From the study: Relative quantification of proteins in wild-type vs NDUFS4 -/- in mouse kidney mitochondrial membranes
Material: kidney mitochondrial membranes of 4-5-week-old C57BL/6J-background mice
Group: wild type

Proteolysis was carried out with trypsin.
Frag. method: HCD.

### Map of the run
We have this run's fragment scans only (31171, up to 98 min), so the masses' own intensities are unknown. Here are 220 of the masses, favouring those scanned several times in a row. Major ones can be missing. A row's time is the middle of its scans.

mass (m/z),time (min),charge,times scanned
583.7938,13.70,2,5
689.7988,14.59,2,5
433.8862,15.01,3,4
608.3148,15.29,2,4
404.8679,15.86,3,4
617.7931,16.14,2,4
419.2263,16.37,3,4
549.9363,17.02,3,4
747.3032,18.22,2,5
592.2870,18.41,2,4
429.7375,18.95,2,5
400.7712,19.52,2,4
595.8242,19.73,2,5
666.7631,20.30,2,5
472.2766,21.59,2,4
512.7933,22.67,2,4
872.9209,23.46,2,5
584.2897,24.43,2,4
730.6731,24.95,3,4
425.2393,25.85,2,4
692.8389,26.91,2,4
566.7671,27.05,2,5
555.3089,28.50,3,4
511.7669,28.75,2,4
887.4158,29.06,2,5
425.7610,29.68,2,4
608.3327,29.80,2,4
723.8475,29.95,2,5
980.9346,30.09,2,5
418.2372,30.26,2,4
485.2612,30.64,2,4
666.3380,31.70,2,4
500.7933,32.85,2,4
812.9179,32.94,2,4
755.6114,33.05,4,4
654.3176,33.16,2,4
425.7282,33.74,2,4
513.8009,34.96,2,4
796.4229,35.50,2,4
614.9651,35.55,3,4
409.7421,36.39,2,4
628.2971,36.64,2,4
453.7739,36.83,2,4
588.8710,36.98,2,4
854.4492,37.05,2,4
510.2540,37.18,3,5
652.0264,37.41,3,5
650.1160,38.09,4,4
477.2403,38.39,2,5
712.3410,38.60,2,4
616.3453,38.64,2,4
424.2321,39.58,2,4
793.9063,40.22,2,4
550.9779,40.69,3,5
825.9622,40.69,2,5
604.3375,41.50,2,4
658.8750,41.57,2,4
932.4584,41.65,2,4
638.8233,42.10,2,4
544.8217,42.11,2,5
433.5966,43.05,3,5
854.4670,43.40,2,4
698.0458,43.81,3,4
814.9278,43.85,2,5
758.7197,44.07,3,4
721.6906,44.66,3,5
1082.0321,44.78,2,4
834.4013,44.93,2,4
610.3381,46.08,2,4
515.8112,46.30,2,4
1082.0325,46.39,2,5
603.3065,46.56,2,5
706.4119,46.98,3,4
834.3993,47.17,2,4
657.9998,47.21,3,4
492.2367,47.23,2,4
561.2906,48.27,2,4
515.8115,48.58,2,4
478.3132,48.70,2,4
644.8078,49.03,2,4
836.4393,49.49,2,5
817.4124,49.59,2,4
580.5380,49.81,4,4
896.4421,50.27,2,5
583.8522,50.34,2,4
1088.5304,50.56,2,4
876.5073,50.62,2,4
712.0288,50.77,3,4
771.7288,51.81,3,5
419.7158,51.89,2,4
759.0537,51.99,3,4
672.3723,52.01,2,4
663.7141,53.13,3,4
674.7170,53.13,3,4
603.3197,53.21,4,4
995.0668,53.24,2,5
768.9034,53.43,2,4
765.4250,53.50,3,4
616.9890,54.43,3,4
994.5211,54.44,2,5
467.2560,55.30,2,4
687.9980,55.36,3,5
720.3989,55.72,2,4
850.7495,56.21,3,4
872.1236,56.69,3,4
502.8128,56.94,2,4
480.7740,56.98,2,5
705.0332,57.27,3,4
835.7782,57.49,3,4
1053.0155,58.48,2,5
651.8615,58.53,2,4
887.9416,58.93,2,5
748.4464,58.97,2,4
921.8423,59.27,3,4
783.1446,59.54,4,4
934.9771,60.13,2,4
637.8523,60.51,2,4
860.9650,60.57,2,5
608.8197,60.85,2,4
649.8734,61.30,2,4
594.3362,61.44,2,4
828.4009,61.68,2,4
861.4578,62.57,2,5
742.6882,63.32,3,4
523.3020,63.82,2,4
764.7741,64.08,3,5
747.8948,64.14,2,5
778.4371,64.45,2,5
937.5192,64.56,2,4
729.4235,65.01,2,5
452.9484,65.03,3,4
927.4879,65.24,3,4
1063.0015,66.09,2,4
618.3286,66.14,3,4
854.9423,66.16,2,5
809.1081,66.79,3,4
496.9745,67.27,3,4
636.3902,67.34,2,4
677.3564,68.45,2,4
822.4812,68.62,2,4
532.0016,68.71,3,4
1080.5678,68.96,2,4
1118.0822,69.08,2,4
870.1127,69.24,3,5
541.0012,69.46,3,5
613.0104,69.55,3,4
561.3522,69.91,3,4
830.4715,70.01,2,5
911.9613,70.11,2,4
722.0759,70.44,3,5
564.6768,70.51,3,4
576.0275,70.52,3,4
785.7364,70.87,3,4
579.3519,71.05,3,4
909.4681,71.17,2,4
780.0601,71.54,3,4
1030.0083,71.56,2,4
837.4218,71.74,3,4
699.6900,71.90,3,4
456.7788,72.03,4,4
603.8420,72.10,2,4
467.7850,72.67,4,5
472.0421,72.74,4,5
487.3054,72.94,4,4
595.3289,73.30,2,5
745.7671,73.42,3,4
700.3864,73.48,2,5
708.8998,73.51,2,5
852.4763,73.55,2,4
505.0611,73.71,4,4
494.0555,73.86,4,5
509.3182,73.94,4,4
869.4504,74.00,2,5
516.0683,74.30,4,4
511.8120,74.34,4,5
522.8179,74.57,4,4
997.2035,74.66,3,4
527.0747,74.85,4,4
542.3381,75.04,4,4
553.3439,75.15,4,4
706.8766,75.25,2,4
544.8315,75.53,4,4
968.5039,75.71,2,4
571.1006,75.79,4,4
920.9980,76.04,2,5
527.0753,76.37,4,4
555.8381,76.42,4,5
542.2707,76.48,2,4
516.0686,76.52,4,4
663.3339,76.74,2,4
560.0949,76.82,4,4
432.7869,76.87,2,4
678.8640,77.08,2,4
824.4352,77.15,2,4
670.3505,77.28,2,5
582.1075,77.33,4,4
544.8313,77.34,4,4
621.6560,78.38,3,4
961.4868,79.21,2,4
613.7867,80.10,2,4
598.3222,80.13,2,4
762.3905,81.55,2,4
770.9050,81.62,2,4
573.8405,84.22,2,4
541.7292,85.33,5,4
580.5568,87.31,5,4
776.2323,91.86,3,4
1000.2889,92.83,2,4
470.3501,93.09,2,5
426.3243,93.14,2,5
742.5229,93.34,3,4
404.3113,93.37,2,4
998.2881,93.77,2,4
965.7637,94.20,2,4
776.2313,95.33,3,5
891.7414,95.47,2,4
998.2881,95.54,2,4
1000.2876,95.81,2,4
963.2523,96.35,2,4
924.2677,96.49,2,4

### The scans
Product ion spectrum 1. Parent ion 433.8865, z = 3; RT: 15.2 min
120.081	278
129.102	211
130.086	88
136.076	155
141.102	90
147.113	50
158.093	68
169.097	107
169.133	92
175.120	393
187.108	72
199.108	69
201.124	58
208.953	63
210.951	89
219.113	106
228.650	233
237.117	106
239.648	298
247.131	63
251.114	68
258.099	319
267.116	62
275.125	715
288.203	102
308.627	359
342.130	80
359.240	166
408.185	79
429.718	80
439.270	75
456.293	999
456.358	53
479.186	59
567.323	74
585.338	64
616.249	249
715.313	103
Sequence: HHPEDVEPALR
Match confidence: 99%
Fragment annotation: 175.12: y1; 288.20: y2; 359.24: y3; 456.29: y4; 228.65: y4(2+); 585.34: y5; 275.13: b2; 251.11: b4(2+); 616.25: b5; 308.63: b5(2+); 715.31: b6; 158.09: y1-NH3; 439.27: y4-NH3; 567.32: y5-H2O; 247.13: a2; 141.10: int. PA-CO; 169.10: int. PA; 342.13: int. PED; 479.19: int. HPED

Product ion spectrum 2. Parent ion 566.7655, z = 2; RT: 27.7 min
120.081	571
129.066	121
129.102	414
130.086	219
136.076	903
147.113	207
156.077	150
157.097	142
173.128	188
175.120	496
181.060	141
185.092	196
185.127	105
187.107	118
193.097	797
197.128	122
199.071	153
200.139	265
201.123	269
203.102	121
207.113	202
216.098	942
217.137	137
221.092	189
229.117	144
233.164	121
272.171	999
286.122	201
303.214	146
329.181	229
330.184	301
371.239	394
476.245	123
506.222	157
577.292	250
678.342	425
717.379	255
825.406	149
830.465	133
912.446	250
Sequence: GYSFTTTAER
Match confidence: 99%
Fragment annotation: 175.12: y1; 476.25: y4; 577.29: y5; 678.34: y6; 825.41: y7; 912.45: y8; 221.09: b2; 193.10: a2; 120.08: F immonium; 136.08: Y immonium

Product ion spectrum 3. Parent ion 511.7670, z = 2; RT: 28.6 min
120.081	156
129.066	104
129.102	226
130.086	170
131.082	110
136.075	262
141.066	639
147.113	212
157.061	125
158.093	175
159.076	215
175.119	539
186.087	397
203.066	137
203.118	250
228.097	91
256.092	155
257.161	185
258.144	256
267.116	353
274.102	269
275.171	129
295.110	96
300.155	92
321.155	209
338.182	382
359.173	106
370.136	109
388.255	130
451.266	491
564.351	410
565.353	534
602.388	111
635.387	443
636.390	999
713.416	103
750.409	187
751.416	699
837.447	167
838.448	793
Sequence: GGASDALLYR
Match confidence: 99%
Fragment annotation: 175.12: y1; 338.18: y2; 451.27: y3; 564.35: y4; 635.39: y5; 750.41: y6; 837.45: y7; 186.09: b3; 321.16: y2-NH3; 370.14: b5-H2O; 158.09: a3; 256.09: int. ASD-H2O; 274.10: int. ASD; 300.16: int. DAL; 136.08: Y immonium

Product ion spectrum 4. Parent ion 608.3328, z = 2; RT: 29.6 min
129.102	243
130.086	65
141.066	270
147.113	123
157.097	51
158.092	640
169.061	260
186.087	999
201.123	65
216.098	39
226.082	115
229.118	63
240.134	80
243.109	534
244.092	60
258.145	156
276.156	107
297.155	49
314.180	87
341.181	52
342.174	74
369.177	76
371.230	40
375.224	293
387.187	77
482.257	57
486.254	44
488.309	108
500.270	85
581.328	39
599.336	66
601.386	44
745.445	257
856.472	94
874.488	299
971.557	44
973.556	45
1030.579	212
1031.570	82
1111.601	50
Sequence: NAGVEGSLIVEK
Match confidence: 99%
Fragment annotation: 147.11: y1; 276.16: y2; 375.22: y3; 488.31: y4; 601.39: y5; 745.45: y7; 874.49: y8; 973.56: y9; 1030.58: y10; 186.09: b2; 243.11: b3; 342.17: b4; 129.10: y1-H2O; 130.09: y1-NH3; 258.15: y2-H2O; 856.47: y8-H2O; 169.06: b2-NH3; 226.08: b3-NH3; 158.09: a2; 314.18: a4; 157.10: int. GV; 201.12: int. SL; 229.12: int. VE; 371.23: int. GSLI; 387.19: int. EGSL

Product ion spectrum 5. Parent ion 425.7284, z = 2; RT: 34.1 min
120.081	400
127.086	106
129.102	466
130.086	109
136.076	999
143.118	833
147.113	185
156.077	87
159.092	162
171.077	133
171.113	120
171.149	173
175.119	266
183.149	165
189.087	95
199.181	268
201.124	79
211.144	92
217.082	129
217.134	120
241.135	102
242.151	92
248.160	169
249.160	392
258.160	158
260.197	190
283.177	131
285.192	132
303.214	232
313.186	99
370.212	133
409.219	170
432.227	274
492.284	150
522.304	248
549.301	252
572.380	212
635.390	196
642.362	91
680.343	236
Sequence: GLMGPFTK
Match confidence: 99%
Fragment annotation: 147.11: y1; 248.16: y2; 492.28: y4; 549.30: y5; 680.34: y6; 171.11: b2; 129.10: y1-H2O; 130.09: y1-NH3; 143.12: a2; 120.08: F immonium

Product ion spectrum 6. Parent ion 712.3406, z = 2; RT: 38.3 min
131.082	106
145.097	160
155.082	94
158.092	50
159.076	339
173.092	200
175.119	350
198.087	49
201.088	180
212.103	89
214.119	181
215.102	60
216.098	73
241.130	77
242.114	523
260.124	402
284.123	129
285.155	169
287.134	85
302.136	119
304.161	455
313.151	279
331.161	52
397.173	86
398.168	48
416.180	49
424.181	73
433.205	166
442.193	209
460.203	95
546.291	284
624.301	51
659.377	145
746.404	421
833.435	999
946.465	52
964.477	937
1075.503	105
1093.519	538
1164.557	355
Sequence: TGTAEMSSILEER
Match confidence: 99%
Fragment annotation: 175.12: y1; 304.16: y2; 433.21: y3; 546.29: y4; 659.38: y5; 746.40: y6; 833.44: y7; 964.48: y8; 1093.52: y9; 1164.56: y10; 159.08: b2; 260.12: b3; 331.16: b4; 460.20: b5; 158.09: y1-NH3; 287.13: y2-NH3; 416.18: y3-NH3; 946.47: y8-H2O; 1075.50: y9-H2O; 624.30: y11-H2O(2+); 242.11: b3-H2O; 313.15: b4-H2O; 442.19: b5-H2O; 131.08: a2; 145.10: int. TA-CO; 155.08: int. TA-H2O; 173.09: int. TA; 201.09: int. AE; 284.12: int. TAE-H2O; 302.14: int. TAE

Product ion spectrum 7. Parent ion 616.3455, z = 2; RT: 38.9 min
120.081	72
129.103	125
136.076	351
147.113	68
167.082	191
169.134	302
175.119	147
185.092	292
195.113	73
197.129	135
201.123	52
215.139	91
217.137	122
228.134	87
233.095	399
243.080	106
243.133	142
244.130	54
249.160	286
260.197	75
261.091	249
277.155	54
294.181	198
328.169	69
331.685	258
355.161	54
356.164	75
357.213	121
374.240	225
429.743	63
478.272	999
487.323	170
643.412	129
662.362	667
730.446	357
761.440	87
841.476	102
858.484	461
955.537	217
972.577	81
Sequence: LYPPVPQVYR
Match confidence: 99%
Fragment annotation: 175.12: y1; 662.36: y5; 331.69: y5(2+); 858.48: y7; 429.74: y7(2+); 955.54: y8; 478.27: y8(2+); 277.16: b2; 249.16: a2; 169.13: int. PV-CO; 195.11: int. PP; 197.13: int. PV; 228.13: int. QV; 294.18: int. PPV; 136.08: Y immonium

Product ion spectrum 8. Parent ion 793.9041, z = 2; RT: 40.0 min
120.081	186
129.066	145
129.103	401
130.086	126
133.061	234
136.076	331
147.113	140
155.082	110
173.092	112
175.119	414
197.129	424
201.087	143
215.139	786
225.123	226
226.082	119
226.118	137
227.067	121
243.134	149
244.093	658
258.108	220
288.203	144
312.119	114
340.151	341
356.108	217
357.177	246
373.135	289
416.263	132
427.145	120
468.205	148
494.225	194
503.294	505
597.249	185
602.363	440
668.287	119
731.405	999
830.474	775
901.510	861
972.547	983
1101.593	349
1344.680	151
Sequence: EIDQEAAVEVSQLR
Match confidence: 99%
Fragment annotation: 175.12: y1; 288.20: y2; 416.26: y3; 503.29: y4; 602.36: y5; 731.41: y6; 830.47: y7; 901.51: y8; 972.55: y9; 1101.59: y10; 1344.68: y12; 243.13: b2; 225.12: b2-H2O; 340.15: b3-H2O; 468.21: b4-H2O; 597.25: b5-H2O; 668.29: b6-H2O; 215.14: a2; 173.09: int. EA-CO; 201.09: int. EA; 244.09: int. DQ; 258.11: int. QE; 357.18: int. IDQ; 373.14: int. DQE

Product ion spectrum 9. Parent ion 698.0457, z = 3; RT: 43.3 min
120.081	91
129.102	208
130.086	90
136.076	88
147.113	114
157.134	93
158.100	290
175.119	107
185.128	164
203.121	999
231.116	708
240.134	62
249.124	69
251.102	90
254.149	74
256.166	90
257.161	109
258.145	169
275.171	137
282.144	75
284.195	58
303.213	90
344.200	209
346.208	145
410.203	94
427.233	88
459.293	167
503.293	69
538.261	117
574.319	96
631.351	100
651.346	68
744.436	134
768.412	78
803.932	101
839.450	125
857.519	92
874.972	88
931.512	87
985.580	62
Sequence: MVLAAAGGVEHQQLLDLAQK
Match confidence: 99%
Fragment annotation: 147.11: y1; 275.17: y2; 346.21: y3; 459.29: y4; 574.32: y5; 768.41: y14(2+); 803.93: y15(2+); 839.45: y16(2+); 874.97: y17(2+); 931.51: y18(2+); 231.12: b2; 344.20: b3; 129.10: y1-H2O; 130.09: y1-NH3; 257.16: y2-H2O; 258.15: y2-NH3; 203.12: a2; 157.13: int. LA-CO; 185.13: int. LA; 256.17: int. LAA; 284.20: int. VLA

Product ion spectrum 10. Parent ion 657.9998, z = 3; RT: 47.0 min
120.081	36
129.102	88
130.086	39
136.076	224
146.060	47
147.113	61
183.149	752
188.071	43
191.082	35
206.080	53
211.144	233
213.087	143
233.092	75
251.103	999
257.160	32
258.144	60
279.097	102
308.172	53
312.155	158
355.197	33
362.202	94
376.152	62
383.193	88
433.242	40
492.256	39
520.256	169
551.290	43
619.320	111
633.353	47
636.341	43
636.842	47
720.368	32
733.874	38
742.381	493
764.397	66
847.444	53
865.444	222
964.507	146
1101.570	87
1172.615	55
Sequence: DYPLPDVAHVTMLSASQK
Match confidence: 99%
Fragment annotation: 147.11: y1; 362.20: y3; 433.24: y4; 633.35: y6; 764.40: y7; 865.44: y8; 964.51: y9; 1101.57: y10; 551.29: y10(2+); 1172.62: y11; 636.34: y12(2+); 742.38: y14(2+); 847.44: y16(2+); 279.10: b2; 376.15: b3; 129.10: y1-H2O; 130.09: y1-NH3; 257.16: y2-H2O; 258.14: y2-NH3; 308.17: y6-H2O(2+); 733.87: y14-NH3(2+); 251.10: a2; 183.15: int. PL-CO; 211.14: int. PL; 213.09: int. PD; 312.16: int. PDV; 383.19: int. PDVA; 619.32: int. PDVAHV; 136.08: Y immonium; 636.84: y12(2+) M+1

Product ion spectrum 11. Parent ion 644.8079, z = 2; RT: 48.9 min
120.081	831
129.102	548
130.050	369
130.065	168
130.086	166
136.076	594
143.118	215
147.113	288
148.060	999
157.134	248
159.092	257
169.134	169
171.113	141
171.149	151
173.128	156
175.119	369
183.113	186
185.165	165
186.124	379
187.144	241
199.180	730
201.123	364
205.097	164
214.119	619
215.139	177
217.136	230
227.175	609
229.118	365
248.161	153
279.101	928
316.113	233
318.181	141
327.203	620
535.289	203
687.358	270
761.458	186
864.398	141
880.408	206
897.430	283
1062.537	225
Sequence: IGPSEVENALME
Match confidence: 85%
Fragment annotation: 148.06: y1; 279.10: y2; 171.11: b2; 897.43: b9; 130.05: y1-H2O; 880.41: b9-NH3; 143.12: a2

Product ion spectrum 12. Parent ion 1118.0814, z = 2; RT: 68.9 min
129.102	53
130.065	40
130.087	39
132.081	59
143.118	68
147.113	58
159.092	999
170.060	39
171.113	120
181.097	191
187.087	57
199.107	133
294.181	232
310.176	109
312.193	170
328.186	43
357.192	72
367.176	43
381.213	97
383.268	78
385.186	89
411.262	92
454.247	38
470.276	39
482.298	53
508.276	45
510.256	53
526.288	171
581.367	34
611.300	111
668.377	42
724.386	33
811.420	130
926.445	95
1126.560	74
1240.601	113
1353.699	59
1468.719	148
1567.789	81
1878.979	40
Sequence: AVWPTLVDINSLDSLTEAYK
Match confidence: 99%
Fragment annotation: 147.11: y1; 310.18: y2; 381.21: y3; 510.26: y4; 611.30: y5; 724.39: y6; 811.42: y7; 926.45: y8; 1126.56: y10; 1240.60: y11; 1353.70: y12; 1468.72: y13; 1567.79: y14; 1878.98: y17; 171.11: b2; 357.19: b3; 454.25: b4; 668.38: b6; 129.10: y1-H2O; 130.09: y1-NH3; 143.12: a2; 181.10: int. PT-H2O; 199.11: int. PT; 294.18: int. PTL-H2O; 312.19: int. PTL; 328.19: int. LVD; 367.18: int. WPT-H2O; 385.19: int. WPT; 411.26: int. PTLV; 526.29: int. PTLVD; 159.09: W immonium

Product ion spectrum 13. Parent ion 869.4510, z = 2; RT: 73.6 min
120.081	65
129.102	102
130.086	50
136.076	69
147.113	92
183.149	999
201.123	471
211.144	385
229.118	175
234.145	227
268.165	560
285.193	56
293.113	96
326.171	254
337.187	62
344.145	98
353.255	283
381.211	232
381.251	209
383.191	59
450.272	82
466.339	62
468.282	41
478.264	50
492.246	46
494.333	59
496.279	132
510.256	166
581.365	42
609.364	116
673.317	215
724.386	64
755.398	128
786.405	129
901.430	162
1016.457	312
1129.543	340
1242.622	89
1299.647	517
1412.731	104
Sequence: DLPLGLLDDIYEFSK
Match confidence: 99%
Fragment annotation: 147.11: y1; 234.15: y2; 381.21: y3; 510.26: y4; 673.32: y5; 786.41: y6; 901.43: y7; 1016.46: y8; 1129.54: y9; 1242.62: y10; 1299.65: y11; 1412.73: y12; 755.40: y13(2+); 229.12: b2; 326.17: b3; 496.28: b5; 609.36: b6; 129.10: y1-H2O; 130.09: y1-NH3; 492.25: y4-H2O; 478.26: b5-H2O; 201.12: a2; 468.28: a5; 581.37: a6; 183.15: int. LP-CO; 211.14: int. LP; 268.17: int. PLG; 293.11: int. YE; 344.15: int. LDD; 381.25: int. LPLG; 494.33: int. PLGLL; 120.08: F immonium; 136.08: Y immonium

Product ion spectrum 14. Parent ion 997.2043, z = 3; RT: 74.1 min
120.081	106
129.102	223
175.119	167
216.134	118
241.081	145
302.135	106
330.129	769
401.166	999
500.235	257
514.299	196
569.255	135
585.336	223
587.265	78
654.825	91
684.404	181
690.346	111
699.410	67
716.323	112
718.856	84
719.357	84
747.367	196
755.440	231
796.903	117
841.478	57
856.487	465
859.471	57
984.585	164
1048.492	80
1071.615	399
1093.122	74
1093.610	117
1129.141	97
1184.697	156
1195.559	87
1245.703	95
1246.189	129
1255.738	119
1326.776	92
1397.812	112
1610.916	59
Sequence: (ac)-TDAAVSFAKDFLAGGVAAAISKTAVAPIER
Match confidence: 99%
Fragment annotation: 175.12: y1; 514.30: y4; 585.34: y5; 684.40: y6; 755.44: y7; 856.49: y8; 984.59: y9; 1071.62: y10; 1184.70: y11; 1255.74: y12; 1326.78: y13; 1397.81: y14; 699.41: y14(2+); 1610.92: y17; 841.48: y18(2+); 1093.12: y22(2+); 330.13: b3; 401.17: b4; 500.24: b5; 587.27: b6; 1048.49: b10; 1195.56: b11; 654.83: b12(2+); 690.35: b13(2+); 718.86: b14(2+); 747.37: b15(2+); 796.90: b16(2+); 241.08: b2-H2O; 569.26: b6-H2O; 716.32: b7-H2O; 302.14: a3; 216.13: int. SK; 120.08: F immonium; 719.36: b14(2+) M+1

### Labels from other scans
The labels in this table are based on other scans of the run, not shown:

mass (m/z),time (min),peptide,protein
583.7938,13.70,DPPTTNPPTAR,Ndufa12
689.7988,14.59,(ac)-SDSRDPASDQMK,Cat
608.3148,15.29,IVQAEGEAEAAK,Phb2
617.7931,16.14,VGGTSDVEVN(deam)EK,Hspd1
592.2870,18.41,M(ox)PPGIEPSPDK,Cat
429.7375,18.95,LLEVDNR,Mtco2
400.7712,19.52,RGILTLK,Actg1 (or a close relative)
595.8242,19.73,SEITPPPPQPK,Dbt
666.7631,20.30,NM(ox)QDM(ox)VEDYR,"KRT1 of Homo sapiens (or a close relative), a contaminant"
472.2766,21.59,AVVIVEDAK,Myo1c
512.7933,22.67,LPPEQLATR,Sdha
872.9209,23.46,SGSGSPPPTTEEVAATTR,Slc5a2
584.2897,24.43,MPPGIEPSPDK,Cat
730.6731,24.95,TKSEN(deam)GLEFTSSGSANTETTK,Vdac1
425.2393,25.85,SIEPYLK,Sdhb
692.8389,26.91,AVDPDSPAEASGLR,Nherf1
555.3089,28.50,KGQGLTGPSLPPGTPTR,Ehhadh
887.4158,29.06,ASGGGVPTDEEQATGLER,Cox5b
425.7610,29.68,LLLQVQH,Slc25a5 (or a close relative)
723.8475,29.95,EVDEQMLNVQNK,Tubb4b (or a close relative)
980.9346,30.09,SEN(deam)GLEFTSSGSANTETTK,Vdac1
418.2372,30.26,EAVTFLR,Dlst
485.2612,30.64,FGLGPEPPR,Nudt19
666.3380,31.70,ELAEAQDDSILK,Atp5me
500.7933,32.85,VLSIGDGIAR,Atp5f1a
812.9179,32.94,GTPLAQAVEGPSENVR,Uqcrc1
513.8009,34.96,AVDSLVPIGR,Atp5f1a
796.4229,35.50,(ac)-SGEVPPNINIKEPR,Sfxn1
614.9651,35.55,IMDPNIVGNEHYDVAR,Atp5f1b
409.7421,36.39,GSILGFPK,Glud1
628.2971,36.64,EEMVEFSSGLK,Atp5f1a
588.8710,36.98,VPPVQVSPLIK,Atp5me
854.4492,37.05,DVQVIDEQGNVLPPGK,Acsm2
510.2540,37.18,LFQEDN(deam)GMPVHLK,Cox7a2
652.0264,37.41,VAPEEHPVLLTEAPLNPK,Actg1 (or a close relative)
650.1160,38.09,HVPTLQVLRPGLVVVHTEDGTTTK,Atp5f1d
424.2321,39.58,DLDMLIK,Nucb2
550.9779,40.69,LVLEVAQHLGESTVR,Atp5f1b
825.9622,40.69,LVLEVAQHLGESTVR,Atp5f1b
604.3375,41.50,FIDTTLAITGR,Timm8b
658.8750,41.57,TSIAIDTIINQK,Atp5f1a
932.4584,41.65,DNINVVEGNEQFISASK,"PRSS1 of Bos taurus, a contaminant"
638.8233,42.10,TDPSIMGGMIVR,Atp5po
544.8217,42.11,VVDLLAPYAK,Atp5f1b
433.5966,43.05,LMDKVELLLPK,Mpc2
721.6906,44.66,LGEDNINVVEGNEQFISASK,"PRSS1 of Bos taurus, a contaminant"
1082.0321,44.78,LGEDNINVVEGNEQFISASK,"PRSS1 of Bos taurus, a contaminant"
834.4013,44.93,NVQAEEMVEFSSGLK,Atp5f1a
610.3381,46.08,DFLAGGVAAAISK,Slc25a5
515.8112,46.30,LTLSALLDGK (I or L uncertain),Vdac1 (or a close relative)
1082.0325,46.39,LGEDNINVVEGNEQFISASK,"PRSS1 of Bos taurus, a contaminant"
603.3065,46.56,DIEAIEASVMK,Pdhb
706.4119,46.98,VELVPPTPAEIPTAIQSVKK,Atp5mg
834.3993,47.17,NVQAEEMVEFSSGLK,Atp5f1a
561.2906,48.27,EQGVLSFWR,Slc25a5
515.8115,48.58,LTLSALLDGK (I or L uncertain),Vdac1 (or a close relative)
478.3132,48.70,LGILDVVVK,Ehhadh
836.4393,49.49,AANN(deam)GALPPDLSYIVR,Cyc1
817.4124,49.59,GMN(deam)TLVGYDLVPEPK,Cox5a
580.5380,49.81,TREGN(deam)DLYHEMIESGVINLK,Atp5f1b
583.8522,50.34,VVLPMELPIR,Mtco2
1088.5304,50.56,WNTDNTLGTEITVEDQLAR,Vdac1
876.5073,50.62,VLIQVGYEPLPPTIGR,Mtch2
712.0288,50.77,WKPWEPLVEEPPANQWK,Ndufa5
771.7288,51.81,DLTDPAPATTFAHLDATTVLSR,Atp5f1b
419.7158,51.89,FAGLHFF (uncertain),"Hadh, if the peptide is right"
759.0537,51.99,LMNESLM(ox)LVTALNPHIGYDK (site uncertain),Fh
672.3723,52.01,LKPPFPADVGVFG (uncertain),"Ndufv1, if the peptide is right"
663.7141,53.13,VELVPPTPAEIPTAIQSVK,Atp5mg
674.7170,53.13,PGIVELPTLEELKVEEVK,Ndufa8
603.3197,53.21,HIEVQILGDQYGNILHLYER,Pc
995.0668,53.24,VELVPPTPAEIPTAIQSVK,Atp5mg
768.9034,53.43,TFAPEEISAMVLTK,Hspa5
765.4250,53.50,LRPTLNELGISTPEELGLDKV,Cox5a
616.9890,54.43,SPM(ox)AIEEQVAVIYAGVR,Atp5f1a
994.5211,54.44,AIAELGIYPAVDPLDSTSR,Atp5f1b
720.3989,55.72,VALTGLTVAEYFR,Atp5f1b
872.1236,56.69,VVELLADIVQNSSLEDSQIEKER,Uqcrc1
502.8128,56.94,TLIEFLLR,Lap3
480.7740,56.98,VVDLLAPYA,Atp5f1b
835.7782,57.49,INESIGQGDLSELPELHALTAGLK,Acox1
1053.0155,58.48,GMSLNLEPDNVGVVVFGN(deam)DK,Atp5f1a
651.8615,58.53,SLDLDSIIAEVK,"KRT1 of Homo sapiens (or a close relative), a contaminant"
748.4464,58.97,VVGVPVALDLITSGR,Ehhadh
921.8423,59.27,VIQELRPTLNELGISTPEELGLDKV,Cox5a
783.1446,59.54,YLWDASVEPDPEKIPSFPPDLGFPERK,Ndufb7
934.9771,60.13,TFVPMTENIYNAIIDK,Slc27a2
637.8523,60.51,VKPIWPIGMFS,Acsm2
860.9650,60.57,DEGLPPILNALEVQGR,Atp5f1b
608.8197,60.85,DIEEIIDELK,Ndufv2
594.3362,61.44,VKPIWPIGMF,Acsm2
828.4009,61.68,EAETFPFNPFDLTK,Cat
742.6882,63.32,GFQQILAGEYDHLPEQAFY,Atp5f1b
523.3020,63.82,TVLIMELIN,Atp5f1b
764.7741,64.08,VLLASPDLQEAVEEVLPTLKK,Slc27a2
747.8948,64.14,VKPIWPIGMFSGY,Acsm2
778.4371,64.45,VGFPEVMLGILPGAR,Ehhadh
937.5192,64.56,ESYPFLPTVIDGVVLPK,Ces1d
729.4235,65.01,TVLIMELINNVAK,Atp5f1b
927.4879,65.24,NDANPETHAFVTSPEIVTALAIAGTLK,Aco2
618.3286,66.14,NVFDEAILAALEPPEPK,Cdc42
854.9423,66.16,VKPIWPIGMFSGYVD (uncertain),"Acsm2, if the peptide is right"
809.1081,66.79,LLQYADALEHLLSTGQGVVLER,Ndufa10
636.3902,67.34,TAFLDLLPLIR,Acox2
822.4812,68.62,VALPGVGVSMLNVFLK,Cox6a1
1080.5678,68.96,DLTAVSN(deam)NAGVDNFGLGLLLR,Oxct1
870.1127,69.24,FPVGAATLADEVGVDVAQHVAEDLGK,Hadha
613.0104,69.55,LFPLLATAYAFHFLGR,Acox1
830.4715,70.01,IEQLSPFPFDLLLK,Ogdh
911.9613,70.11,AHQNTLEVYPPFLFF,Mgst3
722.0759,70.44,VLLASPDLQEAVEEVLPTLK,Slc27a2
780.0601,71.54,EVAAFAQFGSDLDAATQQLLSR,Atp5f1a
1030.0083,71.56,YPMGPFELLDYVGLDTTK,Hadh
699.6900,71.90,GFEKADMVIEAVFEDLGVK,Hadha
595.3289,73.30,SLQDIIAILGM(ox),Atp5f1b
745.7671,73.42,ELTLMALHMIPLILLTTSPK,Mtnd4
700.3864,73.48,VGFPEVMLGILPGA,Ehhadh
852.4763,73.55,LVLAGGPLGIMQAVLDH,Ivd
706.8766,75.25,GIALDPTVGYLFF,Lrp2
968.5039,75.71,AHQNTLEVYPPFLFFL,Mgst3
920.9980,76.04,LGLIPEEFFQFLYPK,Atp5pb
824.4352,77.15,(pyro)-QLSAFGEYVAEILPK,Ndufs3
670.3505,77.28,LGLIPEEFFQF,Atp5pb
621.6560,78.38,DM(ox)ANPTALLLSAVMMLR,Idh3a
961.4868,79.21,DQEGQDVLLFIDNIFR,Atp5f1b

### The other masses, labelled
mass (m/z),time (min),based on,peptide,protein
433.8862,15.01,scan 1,HHPEDVEPALR,Akr1a1
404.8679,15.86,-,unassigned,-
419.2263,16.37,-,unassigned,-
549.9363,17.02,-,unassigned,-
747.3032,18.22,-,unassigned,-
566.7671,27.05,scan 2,GYSFTTTAER,Actg1 (or a close relative)
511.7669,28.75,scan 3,GGASDALLYR,Cox7a2
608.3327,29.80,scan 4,NAGVEGSLIVEK,Hspd1
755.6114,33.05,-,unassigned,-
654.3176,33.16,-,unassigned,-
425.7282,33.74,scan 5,GLMGPFTK,Aass
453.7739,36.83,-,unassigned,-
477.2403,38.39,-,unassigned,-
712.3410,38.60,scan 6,TGTAEMSSILEER,Atp5f1a
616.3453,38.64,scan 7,LYPPVPQVYR,Cyp4b1
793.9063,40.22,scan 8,EIDQEAAVEVSQLR,Uqcrfs1
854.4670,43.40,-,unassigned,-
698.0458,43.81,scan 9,MVLAAAGGVEHQQLLDLAQK,Uqcrc1
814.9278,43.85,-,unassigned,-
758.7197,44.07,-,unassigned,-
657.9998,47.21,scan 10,DYPLPDVAHVTMLSASQK,Cox4i1
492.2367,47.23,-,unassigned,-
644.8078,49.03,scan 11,IGPSEVENALME,Acsm2
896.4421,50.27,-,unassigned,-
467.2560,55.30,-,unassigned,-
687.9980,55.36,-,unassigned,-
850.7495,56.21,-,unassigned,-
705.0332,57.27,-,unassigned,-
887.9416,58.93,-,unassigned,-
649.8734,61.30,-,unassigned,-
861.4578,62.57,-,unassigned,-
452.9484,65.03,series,"likely an ethoxylated polymer, in a series with steps of C2H4O",-
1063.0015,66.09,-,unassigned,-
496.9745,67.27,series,"likely an ethoxylated polymer, in a series with steps of C2H4O",-
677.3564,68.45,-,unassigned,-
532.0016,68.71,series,"likely an ethoxylated polymer, in a series with steps of C2H4O",-
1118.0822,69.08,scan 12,AVWPTLVDINSLDSLTEAYK,Acox1
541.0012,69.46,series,"likely an ethoxylated polymer, in a series with steps of C2H4O",-
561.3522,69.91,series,"likely an ethoxylated polymer, in a series with steps of C2H4O",-
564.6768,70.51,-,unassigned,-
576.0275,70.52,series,"likely an ethoxylated polymer, in a series with steps of C2H4O",-
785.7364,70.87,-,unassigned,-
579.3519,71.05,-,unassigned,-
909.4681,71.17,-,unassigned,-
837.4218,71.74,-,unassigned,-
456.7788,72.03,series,"likely an ethoxylated polymer, in a series with steps of C2H4O",-
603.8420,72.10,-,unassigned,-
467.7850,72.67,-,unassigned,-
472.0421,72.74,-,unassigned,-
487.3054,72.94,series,"likely an ethoxylated polymer, in a series with steps of C2H4O",-
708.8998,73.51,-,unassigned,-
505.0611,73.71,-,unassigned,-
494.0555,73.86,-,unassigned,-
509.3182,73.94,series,"likely an ethoxylated polymer, in a series with steps of C2H4O",-
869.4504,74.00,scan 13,DLPLGLLDDIYEFSK,Ndufs2
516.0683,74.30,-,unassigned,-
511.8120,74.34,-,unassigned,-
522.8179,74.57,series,"likely an ethoxylated polymer, in a series with steps of C2H4O",-
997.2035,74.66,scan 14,(ac)-TDAAVSFAKDFLAGGVAAAISKTAVAPIER,Slc25a5
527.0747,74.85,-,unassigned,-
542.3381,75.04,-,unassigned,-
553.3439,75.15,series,"likely an ethoxylated polymer, in a series with steps of C2H4O",-
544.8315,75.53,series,"likely an ethoxylated polymer, in a series with steps of C2H4O",-
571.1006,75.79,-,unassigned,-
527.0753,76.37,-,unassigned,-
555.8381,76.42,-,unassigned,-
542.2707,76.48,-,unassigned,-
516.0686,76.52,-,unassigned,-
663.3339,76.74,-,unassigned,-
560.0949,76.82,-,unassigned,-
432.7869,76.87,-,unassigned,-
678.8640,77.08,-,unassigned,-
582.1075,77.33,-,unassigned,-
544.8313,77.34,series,"likely an ethoxylated polymer, in a series with steps of C2H4O",-
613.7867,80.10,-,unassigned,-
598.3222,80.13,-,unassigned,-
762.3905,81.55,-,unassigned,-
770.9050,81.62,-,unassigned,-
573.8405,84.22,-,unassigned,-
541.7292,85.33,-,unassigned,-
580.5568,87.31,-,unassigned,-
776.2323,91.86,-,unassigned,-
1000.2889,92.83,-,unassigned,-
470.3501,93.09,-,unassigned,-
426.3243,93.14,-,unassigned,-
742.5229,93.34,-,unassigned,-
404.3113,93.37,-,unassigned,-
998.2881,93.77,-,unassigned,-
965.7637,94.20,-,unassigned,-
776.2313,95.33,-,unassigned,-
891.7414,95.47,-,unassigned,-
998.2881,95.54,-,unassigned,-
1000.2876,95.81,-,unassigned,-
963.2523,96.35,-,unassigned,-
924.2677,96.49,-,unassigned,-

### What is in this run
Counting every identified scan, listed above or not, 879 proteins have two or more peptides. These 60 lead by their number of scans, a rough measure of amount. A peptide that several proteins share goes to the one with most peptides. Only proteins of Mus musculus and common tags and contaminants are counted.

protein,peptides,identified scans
"ATP synthase F(1) complex catalytic subunit beta, mitochondrial (Atp5f1b, P56480)",135,506
"ATP synthase F(1) complex subunit alpha, mitochondrial (Atp5f1a, Q03265)",106,358
"Peroxisomal bifunctional enzyme (Ehhadh, Q9DBM2)",101,205
"Sodium/potassium-transporting ATPase subunit alpha-1 (Atp1a1, Q8VDN2)",74,159
"Peroxisomal acyl-coenzyme A oxidase 1 (Acox1, Q9R0H0)",73,158
"Low-density lipoprotein receptor-related protein 2 (Lrp2, A2ARV4)",113,156
"Actin, cytoplasmic 2 (Actg1, P63260) (or a close relative)",55,131
"Catalase (Cat, P24270)",54,120
"Acyl-coenzyme A synthetase ACSM2, mitochondrial (Acsm2, Q8K0L3)",58,117
"Long-chain fatty acid transport protein 2 (Slc27a2, O35488)",56,117
"Keratin, type II cytoskeletal 1 (KRT1, P04264, Homo sapiens), a common contaminant",47,109
"ADP/ATP translocase 2 (Slc25a5, P51881)",46,107
"60 kDa heat shock protein, mitochondrial (Hspd1, P63038)",47,105
"Spectrin alpha chain, non-erythrocytic 1 (Sptan1, P16546)",81,96
"Trifunctional enzyme subunit alpha, mitochondrial (Hadha, Q8BMS1)",45,96
"Succinate dehydrogenase [ubiquinone] flavoprotein subunit, mitochondrial (Sdha, Q8K2B3)",51,92
"Cytochrome b-c1 complex subunit 1, mitochondrial (Uqcrc1, Q9CZ13)",43,91
"Pyruvate carboxylase, mitochondrial (Pc, Q05920)",57,88
"Spectrin beta chain, non-erythrocytic 1 (Sptbn1, Q62261)",69,87
"Aconitate hydratase, mitochondrial (Aco2, Q99KI0)",50,80
"NADH-ubiquinone oxidoreductase 75 kDa subunit, mitochondrial (Ndufs1, Q91VD9)",49,79
"Hydroxyacyl-coenzyme A dehydrogenase, mitochondrial (Hadh, Q61425)",31,79
"Glutamate dehydrogenase 1, mitochondrial (Glud1, P26443)",44,76
"Cytochrome P450 4B1 (Cyp4b1, Q64462)",44,76
"Solute carrier family 25 member 3 (Slc25a3, Q8VEM8)",30,76
"Clathrin heavy chain 1 (Cltc, Q68FD5)",54,75
"Meprin A subunit alpha (Mep1a, P28825)",36,75
"2-oxoglutarate dehydrogenase complex component E1 (Ogdh, Q60597)",46,72
"Stress-70 protein, mitochondrial (Hspa9, P38647)",37,71
"NADH dehydrogenase [ubiquinone] iron-sulfur protein 2, mitochondrial (Ndufs2, Q91WD5)",37,69
"Aminopeptidase N (Anpep, P97449)",46,68
"MICOS complex subunit Mic60 (Immt, Q8CAQ8)",43,67
"Medium-chain specific acyl-CoA dehydrogenase, mitochondrial (Acadm, P45952)",41,67
"Keratin, type I cytoskeletal 9 (KRT9, P35527, Homo sapiens), a common contaminant",39,67
"Cadherin-16 (Cdh16, O88338)",42,65
"Very long-chain specific acyl-CoA dehydrogenase, mitochondrial (Acadvl, P50544)",38,65
"ATP synthase peripheral stalk subunit d, mitochondrial (Atp5pd, Q9DCX2)",28,65
"Cytochrome c oxidase subunit 5A, mitochondrial (Cox5a, P12787)",27,65
"Ezrin (Ezr, P26040)",31,64
"Glycine N-acyltransferase-like protein Keg1 (Keg1, Q9DCY0)",36,63
"NADH dehydrogenase [ubiquinone] 1 alpha subcomplex subunit 9, mitochondrial (Ndufa9, Q9DC69)",30,63
"Villin-1 (Vil1, Q62468)",40,62
"Acetyl-CoA acetyltransferase, mitochondrial (Acat1, Q8QZT1)",32,61
"ATP synthase peripheral stalk subunit b, mitochondrial (Atp5pb, Q9CQQ7)",22,59
"Na(+)/H(+) exchange regulatory cofactor NHE-RF3 (Pdzk1, Q9JIL4)",32,58
"Serine protease 1 (PRSS1, P00760, Bos taurus), a common contaminant",14,58
"V-type proton ATPase catalytic subunit A (Atp6v1a, P50516)",40,55
"Carnitine O-palmitoyltransferase 2, mitochondrial (Cpt2, P52825)",37,55
"Electrogenic aspartate/glutamate antiporter SLC25A13, mitochondrial (Slc25a13, Q9QXX4)",35,55
"Na(+)/H(+) exchange regulatory cofactor NHE-RF1 (Nherf1, P70441)",29,54
"Non-selective voltage-gated ion channel VDAC1 (Vdac1, Q60932)",24,54
"Endoplasmic reticulum chaperone BiP (Hspa5, P20029)",34,53
"Cytochrome c1, heme protein, mitochondrial (Cyc1, Q9D0M3)",25,53
"Cytochrome c oxidase subunit 4 isoform 1, mitochondrial (Cox4i1, P19783)",24,53
"Isocitrate dehydrogenase [NADP], mitochondrial (Idh2, P54071)",23,52
"Cytochrome c oxidase subunit 6A1, mitochondrial (Cox6a1, P43024)",18,51
"Argininosuccinate synthase (Ass1, P16460)",34,50
"Cytochrome b-c1 complex subunit 2, mitochondrial (Uqcrc2, Q9DB77)",31,50
"NADH dehydrogenase [ubiquinone] 1 alpha subcomplex subunit 10, mitochondrial (Ndufa10, Q99LC3)",30,50
"Carboxylesterase 1F (Ces1f, Q91WU0)",30,50